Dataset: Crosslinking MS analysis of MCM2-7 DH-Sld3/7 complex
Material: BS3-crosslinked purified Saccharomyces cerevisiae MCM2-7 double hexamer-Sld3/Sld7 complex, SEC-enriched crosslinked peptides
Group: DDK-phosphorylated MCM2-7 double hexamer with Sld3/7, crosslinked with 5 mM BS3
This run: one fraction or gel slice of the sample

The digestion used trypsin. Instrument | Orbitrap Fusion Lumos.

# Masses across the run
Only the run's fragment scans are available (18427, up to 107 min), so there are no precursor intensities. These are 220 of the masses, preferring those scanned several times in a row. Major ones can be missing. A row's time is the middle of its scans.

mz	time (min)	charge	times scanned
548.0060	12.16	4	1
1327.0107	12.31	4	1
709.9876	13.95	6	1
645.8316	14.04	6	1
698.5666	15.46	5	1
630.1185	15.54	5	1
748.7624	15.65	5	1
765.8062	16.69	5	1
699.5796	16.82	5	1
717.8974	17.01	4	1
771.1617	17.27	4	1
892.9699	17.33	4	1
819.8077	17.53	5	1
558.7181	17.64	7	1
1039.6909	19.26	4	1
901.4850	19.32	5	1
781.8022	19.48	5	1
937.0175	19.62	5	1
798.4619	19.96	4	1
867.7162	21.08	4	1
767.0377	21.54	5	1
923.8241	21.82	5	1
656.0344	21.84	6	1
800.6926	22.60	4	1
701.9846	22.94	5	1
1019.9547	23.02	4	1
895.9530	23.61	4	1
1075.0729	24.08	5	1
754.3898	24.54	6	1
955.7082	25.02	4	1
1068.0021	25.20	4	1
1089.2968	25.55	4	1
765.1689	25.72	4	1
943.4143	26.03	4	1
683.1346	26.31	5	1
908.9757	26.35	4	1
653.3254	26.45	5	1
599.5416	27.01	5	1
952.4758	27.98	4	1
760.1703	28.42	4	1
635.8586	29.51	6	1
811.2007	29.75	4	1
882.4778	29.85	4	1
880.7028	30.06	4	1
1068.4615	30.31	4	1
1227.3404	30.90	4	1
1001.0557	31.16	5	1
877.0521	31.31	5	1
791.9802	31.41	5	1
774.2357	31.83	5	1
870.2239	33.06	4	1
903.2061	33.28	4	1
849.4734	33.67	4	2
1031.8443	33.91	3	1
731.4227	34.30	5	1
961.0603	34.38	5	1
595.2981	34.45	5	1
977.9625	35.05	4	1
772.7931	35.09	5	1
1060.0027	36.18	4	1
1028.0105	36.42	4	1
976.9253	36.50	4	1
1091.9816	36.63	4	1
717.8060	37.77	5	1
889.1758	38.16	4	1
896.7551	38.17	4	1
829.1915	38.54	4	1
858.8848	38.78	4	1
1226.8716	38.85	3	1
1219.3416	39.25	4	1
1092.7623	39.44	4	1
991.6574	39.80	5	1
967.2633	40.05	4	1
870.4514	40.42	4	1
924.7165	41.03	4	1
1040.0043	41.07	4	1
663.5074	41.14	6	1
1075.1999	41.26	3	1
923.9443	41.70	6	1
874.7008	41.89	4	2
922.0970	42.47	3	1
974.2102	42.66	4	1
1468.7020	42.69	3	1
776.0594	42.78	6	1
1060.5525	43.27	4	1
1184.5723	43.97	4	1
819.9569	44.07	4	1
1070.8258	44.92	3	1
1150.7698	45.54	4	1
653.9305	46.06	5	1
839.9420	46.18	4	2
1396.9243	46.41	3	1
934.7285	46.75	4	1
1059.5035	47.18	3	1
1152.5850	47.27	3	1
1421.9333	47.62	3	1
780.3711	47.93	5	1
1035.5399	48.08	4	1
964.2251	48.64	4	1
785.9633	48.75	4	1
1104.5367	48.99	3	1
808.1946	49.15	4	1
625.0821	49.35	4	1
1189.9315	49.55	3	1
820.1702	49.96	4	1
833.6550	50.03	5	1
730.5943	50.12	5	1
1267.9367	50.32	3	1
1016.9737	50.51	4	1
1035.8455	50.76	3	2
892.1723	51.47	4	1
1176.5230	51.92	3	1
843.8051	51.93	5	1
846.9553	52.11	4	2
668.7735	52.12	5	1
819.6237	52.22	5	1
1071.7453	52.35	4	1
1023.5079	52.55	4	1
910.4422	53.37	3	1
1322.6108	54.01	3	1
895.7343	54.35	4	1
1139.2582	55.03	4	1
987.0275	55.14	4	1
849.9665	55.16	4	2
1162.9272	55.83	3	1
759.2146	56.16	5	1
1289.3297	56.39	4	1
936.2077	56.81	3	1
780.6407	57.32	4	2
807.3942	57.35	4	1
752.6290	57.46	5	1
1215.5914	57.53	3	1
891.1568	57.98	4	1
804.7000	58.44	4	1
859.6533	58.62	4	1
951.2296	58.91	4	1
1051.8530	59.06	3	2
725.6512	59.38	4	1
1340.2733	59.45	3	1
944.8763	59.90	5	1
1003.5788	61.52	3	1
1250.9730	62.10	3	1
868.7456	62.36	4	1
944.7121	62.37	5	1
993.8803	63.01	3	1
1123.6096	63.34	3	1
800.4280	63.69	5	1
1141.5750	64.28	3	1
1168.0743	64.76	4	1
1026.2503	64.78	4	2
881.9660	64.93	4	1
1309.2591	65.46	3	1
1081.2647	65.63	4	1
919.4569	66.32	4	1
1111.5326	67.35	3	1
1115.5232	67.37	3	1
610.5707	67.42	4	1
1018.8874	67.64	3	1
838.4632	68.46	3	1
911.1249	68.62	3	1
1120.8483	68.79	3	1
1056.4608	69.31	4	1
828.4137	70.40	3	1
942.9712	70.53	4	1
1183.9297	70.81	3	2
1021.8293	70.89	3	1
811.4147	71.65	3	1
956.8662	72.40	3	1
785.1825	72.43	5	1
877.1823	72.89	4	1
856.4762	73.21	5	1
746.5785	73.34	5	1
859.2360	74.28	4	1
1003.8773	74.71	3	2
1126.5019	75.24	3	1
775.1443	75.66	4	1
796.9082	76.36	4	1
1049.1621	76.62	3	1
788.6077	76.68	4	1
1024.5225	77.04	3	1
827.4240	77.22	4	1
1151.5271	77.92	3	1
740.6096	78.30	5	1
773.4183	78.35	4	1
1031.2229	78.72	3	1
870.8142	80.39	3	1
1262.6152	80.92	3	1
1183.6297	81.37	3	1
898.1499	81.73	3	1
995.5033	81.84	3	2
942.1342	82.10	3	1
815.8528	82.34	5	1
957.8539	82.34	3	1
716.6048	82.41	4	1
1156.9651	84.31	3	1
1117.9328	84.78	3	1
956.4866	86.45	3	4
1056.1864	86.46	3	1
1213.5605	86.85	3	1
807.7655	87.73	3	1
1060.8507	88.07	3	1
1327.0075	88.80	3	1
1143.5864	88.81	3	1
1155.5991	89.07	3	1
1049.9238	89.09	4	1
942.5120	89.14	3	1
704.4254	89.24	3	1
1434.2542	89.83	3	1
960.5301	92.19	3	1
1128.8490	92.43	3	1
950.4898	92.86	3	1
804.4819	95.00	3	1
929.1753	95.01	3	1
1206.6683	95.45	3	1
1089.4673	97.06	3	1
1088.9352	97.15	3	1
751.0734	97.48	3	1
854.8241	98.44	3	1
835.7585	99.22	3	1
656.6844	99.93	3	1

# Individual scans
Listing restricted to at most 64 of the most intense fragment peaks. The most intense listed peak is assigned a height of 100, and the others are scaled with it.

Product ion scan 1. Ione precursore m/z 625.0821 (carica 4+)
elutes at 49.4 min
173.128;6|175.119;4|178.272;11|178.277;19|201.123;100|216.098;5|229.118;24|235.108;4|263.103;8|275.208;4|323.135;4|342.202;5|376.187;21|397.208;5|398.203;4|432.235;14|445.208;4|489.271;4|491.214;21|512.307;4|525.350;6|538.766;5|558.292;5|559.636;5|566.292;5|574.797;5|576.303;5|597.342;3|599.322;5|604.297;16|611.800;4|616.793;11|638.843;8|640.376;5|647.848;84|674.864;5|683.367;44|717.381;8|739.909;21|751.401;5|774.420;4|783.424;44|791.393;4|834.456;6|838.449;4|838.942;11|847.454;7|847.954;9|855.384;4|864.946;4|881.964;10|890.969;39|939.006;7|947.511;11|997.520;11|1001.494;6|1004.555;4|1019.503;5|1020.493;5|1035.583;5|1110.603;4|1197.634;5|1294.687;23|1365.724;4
Matches: {"DIFDILSQSLAPSIYGHDHIKK": "99%"}
Assignments: 201.12 (a2+) | 216.10 (int(SQ)) | 229.12 (b2+) | 235.11 (int(FD-CO)) | 263.10 (int(FD)) | 275.21 (y2+) | 342.20 (int(DIL)) | 376.19 (b3+) | 432.24 (y11+++) | 489.27 (int(IFDI)) | 491.21 (b4+) | 525.35 (y4+) | 576.30 (a5+) | 599.32 (y10++) | 604.30 (b5+) | 638.84 (y11-H2O++) | 640.38 (y5+) | 647.85 (y11++) | 683.37 (y12++) | 717.38 (b6+) | 739.91 (y13++) | 774.42 (y14-H2O++) | 783.42 (y14++) | 834.46 (y7+) | 838.45 (y15-H2O++) | 838.94 (y15-NH3++) | 847.45 (y15++) | 847.95 (y15++ 13C) | 881.96 (y16-H2O++) | 890.97 (y16++) | 939.01 (y17-NH3++) | 947.51 (y17++) | 997.52 (y8+) | 1001.49 (b9-H2O+) | 1019.50 (b9+) | 1110.60 (y9+) | 1197.63 (y10+) | 1294.69 (y11+) | 1365.72 (y12+)

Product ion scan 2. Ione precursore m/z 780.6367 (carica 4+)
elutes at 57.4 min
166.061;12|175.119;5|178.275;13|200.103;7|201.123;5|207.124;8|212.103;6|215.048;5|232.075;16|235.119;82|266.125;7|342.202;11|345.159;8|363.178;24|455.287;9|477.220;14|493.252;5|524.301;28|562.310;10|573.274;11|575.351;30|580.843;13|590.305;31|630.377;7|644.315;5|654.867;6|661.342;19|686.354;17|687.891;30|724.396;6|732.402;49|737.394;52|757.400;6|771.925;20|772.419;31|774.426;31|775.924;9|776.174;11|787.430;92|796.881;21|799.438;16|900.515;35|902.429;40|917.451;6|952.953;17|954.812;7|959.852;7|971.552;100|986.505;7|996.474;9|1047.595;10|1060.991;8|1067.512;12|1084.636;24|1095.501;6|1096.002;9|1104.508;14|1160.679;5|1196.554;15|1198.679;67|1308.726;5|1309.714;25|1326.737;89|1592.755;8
Matches: {"AC[+57.0215]ILDILLSSETPNPDAIEASN[-17.0265]GTIQEHK": "30%"}
Assignments: 232.08 (b2+) | 342.20 (int(ILD)) | 345.16 (b3+) | 455.29 (int(ILDI)) | 573.27 (b5+) | 686.35 (b6+) | 737.39 (y6-H2O+) | 796.88 (y15++) | 799.44 (b7+) | 902.43 (y17++) | 952.95 (y18++) | 996.47 (y9+) | 1060.99 (y20++) | 1067.51 (y10+) | 1095.50 (y21-H2O++) | 1096.00 (y21-NH3++) | 1104.51 (y21++) | 1196.55 (y11+) | 1592.76 (y15+)

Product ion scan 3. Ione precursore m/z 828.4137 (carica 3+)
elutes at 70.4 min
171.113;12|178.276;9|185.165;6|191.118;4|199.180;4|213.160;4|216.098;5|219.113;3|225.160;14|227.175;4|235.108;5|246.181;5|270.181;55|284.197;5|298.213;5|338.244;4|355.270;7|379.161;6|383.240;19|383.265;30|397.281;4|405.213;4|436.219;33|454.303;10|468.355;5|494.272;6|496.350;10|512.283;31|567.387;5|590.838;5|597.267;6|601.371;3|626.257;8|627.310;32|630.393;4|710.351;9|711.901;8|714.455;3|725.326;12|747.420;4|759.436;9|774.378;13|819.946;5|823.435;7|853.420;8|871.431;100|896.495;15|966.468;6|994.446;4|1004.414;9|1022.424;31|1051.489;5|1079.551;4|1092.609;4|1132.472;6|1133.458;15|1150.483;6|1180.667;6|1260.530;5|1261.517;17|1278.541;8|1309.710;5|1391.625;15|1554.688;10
Matches: {"GLVLIAFSQYLQQC[+47.9847]PFDEHVK": "90%"}
Assignments: 171.11 (b2+) | 185.17 (int(LV-CO)) | 191.12 (int(AF-CO)) | 199.18 (int(LI-CO)) | 213.16 (int(LV)) | 216.10 (int(SQ)) | 219.11 (int(AF)) | 227.18 (int(LI)) | 235.11 (int(FS)) | 246.18 (y2+) | 270.18 (b3+) | 298.21 (int(LIA)) | 355.27 (a4+) | 379.16 (int(SQY)) | 383.24 (y3+) | 383.27 (b4+) | 397.28 (int(VLIA)) | 405.21 (int(QYL)) | 436.22 (y7++) | 468.36 (a5+) | 494.27 (y4-H2O+) | 496.35 (b5+) | 512.28 (y4+) | 567.39 (b6+) | 626.26 (int(PFDEH)) | 627.31 (y5+) | 714.46 (b7+) | 725.33 (int(PFDEHV)) | 774.38 (y6+) | 853.42 (y7-H2O+) | 871.43 (y7+) | 994.45 (y16++) | 1004.41 (y8-H2O+) | 1022.42 (y8+) | 1092.61 (b10+) | 1132.47 (y9-H2O+) | 1133.46 (y9-NH3+) | 1150.48 (y9+) | 1260.53 (y10-H2O+) | 1261.52 (y10-NH3+) | 1278.54 (y10+) | 1391.63 (y11+) | 1554.69 (y12+)

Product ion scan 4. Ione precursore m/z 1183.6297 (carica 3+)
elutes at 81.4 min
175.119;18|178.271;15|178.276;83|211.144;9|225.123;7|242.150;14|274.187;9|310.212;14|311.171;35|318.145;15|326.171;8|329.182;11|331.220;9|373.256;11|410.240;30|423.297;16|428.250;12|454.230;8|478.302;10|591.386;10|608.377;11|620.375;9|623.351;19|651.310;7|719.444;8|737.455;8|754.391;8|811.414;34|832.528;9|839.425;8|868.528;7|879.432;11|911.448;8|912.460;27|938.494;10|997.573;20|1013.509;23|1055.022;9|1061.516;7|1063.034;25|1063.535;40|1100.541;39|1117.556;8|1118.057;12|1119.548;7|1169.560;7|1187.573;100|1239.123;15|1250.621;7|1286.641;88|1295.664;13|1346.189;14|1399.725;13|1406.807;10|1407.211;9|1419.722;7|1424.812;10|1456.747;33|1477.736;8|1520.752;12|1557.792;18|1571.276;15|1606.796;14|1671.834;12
Matches: {"IQSVPLVIGQFLEPIDQNTGIVSSTTGMSYVVR": "99%"}
Assignments: 175.12 (y1+) | 211.14 (int(PL)) | 225.12 (b2-NH3+) | 242.15 (b2+) | 274.19 (y2+) | 310.21 (int(VPL)) | 311.17 (b3-H2O+) | 326.17 (int(PID)) | 329.18 (b3+) | 373.26 (y3+) | 410.24 (b4-H2O+) | 423.30 (int(PLVI)) | 428.25 (b4+) | 454.23 (int(PIDQ)) | 608.38 (int(PLVIGQ)) | 620.38 (b6-H2O+) | 623.35 (y5+) | 719.44 (b7-H2O+) | 737.46 (b7+) | 754.39 (y6+) | 811.41 (y7+) | 832.53 (b8-H2O+) | 912.46 (y8+) | 1013.51 (y9+) | 1063.03 (y20++) | 1063.54 (y20++ 13C) | 1100.54 (y10+) | 1169.56 (y11-H2O+) | 1187.57 (y11+) | 1286.64 (y12+) | 1399.73 (y13+) | 1406.81 (b13-H2O+) | 1424.81 (b13+) | 1456.75 (y14+) | 1557.79 (y15+) | 1671.83 (y16+)

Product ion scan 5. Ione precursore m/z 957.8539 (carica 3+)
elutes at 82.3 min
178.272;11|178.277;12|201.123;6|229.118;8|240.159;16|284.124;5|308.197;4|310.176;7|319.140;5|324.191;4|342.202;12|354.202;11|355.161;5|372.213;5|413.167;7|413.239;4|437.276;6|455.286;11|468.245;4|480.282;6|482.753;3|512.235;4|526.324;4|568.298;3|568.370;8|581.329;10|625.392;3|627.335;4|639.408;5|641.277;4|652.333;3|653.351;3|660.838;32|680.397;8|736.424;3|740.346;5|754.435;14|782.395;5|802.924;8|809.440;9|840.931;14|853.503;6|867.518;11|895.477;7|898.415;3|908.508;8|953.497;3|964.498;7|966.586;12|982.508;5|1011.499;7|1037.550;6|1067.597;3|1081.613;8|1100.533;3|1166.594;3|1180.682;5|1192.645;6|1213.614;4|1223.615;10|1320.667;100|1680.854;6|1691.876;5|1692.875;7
Matches: {"REVILLADLVDVSKPGEEVEVTGIYK": "90%"}
Assignments: 284.12 (int(PGE)) | 310.18 (y2+) | 324.19 (int(EVI-H2O)) | 342.20 (int(EVI)) | 413.17 (int(PGEE)) | 413.24 (int(LLAD)) | 455.29 (int(EVIL)) | 480.28 (y4+) | 512.24 (int(PGEEV)) | 581.33 (y5+) | 641.28 (int(PGEEVE)) | 660.84 (y12++) | 680.40 (y6+) | 809.44 (y7+) | 853.50 (b16++) | 908.51 (y8+) | 1037.55 (y9+) | 1166.59 (y10+) | 1223.62 (y11+) | 1320.67 (y12+)

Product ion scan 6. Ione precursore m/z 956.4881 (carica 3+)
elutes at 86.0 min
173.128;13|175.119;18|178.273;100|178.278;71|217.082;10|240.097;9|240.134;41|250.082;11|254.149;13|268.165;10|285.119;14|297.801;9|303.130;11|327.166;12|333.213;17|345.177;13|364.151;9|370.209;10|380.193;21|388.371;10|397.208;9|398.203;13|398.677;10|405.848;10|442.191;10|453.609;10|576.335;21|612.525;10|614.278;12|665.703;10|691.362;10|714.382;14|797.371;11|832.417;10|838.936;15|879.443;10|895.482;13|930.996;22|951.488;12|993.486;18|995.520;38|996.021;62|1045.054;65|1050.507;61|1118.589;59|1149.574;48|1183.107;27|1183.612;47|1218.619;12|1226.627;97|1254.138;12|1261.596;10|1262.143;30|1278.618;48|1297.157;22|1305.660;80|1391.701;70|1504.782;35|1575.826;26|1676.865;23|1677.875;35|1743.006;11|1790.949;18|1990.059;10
Matches: {"GSISASEFVEALTALLEVGNSTDKDSVK": "99%"}
Assignments: 217.08 (int(SE)) | 240.13 (b3-H2O+) | 285.12 (int(NST-H2O)) | 303.13 (int(NST)) | 327.17 (b4-H2O+) | 333.21 (y3+) | 345.18 (b4+) | 364.15 (int(SEF)) | 398.20 (b5-H2O+) | 576.34 (y5+) | 614.28 (b7-H2O+) | 691.36 (y6+) | 838.94 (y16++) | 879.44 (y8+) | 895.48 (y17++) | 931.00 (y18++) | 993.49 (y9+) | 995.52 (y19++) | 996.02 (y19++ 13C) | 1045.05 (y20++) | 1050.51 (y10+) | 1118.59 (y21++) | 1149.57 (y11+) | 1183.11 (y22++) | 1183.61 (y22++ 13C) | 1226.63 (y23++) | 1261.60 (y12-NH3+) | 1262.14 (y24++) | 1278.62 (y12+) | 1297.16 (y25-NH3++) | 1305.66 (y25++) | 1391.70 (y13+) | 1504.78 (y14+) | 1575.83 (y15+) | 1676.87 (y16+) | 1677.88 (y16+ 13C)

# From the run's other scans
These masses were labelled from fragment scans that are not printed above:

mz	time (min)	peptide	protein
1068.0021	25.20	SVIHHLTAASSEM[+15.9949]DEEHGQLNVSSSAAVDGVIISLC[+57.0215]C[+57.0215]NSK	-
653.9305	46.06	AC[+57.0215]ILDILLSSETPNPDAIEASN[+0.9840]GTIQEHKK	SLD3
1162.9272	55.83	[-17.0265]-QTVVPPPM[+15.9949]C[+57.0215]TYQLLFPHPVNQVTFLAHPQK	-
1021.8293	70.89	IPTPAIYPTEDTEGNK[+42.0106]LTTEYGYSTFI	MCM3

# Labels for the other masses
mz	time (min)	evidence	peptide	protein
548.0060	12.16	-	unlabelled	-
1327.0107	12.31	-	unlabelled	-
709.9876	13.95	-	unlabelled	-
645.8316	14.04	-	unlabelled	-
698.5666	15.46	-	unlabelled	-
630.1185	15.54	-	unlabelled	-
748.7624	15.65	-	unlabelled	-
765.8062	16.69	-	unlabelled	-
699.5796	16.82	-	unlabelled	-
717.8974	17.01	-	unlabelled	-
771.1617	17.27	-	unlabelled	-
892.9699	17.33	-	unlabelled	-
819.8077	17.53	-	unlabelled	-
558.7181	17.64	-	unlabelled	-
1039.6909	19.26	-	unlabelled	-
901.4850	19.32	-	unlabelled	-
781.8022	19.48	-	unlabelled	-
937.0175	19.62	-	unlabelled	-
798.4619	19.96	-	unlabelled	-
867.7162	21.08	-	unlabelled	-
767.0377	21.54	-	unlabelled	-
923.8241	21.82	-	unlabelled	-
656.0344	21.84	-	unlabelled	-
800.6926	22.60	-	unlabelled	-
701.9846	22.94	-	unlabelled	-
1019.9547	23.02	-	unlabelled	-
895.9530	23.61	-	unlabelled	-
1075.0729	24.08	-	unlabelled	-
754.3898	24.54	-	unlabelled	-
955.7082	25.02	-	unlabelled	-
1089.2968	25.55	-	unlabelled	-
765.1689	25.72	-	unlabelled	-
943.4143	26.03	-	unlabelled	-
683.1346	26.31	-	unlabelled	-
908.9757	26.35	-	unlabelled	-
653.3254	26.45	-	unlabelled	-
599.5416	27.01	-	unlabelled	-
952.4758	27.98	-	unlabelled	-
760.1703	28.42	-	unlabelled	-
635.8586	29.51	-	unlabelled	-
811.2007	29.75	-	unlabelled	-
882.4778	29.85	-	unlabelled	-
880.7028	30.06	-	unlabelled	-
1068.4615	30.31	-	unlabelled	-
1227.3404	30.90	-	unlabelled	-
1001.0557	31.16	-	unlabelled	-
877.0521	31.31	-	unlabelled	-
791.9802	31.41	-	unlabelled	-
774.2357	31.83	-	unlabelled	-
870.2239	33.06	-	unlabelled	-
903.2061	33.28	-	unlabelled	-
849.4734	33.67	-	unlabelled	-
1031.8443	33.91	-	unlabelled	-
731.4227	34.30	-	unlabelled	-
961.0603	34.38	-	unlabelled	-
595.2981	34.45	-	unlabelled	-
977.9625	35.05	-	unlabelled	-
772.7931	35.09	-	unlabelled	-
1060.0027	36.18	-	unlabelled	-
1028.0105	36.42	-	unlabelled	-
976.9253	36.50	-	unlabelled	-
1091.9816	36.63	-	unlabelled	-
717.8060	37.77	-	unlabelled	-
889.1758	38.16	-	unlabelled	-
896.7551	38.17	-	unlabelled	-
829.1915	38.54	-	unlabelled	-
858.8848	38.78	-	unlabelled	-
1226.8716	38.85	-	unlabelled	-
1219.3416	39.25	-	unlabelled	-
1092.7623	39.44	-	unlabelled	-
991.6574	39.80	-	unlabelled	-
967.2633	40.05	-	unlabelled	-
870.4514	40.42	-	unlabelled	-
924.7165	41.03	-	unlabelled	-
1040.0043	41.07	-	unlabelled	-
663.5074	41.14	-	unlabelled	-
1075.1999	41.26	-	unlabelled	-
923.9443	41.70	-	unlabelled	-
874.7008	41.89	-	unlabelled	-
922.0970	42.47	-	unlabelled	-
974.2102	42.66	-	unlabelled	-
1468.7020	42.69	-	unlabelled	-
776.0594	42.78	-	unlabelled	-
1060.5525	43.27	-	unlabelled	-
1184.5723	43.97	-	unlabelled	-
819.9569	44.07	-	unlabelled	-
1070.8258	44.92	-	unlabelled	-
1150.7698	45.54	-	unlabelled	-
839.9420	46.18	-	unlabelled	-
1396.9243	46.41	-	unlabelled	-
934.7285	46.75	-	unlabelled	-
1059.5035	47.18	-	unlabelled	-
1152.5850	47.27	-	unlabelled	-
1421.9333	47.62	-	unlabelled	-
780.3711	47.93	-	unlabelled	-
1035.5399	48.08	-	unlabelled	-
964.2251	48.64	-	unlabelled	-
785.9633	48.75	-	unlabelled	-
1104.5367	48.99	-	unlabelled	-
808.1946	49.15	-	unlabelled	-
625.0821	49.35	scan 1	DIFDILSQSLAPSIYGHDHIKK	MCM3
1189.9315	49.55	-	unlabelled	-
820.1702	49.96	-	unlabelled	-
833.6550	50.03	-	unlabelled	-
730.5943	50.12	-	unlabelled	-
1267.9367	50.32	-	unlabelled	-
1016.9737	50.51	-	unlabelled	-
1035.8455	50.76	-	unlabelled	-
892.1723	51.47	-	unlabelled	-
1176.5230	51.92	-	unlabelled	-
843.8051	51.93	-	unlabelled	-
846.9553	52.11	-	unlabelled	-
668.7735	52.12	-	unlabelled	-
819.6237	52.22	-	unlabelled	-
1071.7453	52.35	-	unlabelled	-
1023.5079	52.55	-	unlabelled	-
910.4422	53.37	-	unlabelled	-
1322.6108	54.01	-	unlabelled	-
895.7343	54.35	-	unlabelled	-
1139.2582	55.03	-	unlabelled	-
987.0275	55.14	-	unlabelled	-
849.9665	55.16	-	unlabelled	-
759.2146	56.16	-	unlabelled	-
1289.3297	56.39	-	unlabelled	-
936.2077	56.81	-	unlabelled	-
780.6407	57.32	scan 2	AC[+57.0215]ILDILLSSETPNPDAIEASN[-17.0265]GTIQEHK (only a guess)	SLD3, if the peptide is right
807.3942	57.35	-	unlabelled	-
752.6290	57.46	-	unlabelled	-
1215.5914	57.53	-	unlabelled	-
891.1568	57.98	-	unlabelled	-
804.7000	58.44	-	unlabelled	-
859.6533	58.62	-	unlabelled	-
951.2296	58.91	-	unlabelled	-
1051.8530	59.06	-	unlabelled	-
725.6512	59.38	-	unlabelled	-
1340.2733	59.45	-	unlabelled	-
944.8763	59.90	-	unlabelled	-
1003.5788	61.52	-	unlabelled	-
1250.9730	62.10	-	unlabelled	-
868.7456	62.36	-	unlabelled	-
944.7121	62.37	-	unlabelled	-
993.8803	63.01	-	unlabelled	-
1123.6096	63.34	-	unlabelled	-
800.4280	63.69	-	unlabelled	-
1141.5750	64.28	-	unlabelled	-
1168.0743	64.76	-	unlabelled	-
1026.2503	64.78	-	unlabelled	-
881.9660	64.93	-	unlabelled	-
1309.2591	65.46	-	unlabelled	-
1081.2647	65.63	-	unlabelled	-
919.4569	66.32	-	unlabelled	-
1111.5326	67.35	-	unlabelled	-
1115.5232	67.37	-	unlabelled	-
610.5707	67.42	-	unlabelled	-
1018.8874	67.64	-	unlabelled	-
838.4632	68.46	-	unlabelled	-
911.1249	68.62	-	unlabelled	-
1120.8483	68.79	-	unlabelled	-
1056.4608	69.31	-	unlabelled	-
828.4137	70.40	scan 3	GLVLIAFSQYLQQC[+47.9847]PFDEHVK	ALB of Bos taurus, a contaminant
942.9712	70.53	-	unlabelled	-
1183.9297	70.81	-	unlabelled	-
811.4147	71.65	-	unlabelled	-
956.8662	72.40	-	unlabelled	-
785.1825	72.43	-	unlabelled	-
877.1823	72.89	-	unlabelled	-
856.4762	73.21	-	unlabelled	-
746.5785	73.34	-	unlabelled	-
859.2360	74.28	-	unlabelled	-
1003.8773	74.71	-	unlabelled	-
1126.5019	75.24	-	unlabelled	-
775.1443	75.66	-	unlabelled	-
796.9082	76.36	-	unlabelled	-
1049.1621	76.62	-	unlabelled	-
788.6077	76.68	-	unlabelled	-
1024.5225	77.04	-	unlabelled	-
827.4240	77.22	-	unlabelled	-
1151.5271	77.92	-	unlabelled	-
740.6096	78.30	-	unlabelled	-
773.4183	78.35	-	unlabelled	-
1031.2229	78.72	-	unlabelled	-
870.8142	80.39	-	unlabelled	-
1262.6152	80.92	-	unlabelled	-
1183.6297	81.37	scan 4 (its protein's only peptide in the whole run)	IQSVPLVIGQFLEPIDQNTGIVSSTTGMSYVVR	RPT3 (rests on one peptide)
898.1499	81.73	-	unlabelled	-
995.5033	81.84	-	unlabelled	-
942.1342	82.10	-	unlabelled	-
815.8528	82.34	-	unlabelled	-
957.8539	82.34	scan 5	REVILLADLVDVSKPGEEVEVTGIYK	MCM2
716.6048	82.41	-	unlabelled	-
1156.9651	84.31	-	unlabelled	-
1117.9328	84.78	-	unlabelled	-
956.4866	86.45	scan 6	GSISASEFVEALTALLEVGNSTDKDSVK	CDC45
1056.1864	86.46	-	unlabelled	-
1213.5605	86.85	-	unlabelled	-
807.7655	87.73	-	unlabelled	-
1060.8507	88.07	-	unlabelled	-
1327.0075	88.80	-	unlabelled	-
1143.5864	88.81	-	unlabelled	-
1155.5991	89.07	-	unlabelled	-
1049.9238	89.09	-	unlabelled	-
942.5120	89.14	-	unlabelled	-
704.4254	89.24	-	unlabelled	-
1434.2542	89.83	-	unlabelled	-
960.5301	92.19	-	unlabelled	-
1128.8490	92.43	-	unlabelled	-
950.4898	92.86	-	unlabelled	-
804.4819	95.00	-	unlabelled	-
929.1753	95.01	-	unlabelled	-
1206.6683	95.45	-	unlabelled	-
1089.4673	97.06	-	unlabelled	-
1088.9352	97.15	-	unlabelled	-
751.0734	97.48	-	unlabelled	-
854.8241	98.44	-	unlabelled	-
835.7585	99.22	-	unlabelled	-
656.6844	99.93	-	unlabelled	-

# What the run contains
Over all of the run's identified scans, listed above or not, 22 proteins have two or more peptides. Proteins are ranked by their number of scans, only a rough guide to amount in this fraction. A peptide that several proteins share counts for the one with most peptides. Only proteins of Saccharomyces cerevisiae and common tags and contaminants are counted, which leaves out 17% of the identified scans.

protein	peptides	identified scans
DNA replication licensing factor MCM3 (MCM3, P24279)	39	153
DNA replication licensing factor MCM7 (MCM7, P38132)	20	151
Minichromosome maintenance protein 5 (MCM5, P29496)	22	103
DNA replication licensing factor MCM2 (MCM2, P29469)	21	100
DNA replication licensing factor MCM6 (MCM6, P53091)	27	91
DNA replication licensing factor MCM4 (MCM4, P30665)	20	84
DNA replication regulator SLD3 (SLD3, P53135)	12	57
Cell division control protein 45 (CDC45, Q08032)	13	28
Protease 1 (P15636, Achromobacter lyticus), a common contaminant	14	27
Mitochondrial morphogenesis protein SLD7 (SLD7, Q08457)	5	20
Albumin (ALB, P02769, Bos taurus), a common contaminant	8	12
E3 ubiquitin-protein ligase TOM1 (TOM1, Q03280)	5	5
Heat shock protein 42 (HSP42, Q12329)	2	3
Elongation factor 2 (EFT1, P32324)	2	3
Heat shock protein SSA2 (SSA2, P10592)	2	3
Enolase 1 (ENO1, P00924) (or a close relative)	2	2
Small ribosomal subunit protein uS2B (RPS0B, P46654) (or a close relative)	2	2
Serine/threonine-protein kinase MEC1 (MEC1, P38111)	2	2
Structural maintenance of chromosomes protein 3 (SMC3, P47037)	2	2
Origin recognition complex subunit 2 (ORC2, P32833)	2	2
Origin recognition complex subunit 5 (ORC5, P50874)	2	2
Cohesin subunit SCC3 (IRR1, P40541)	2	2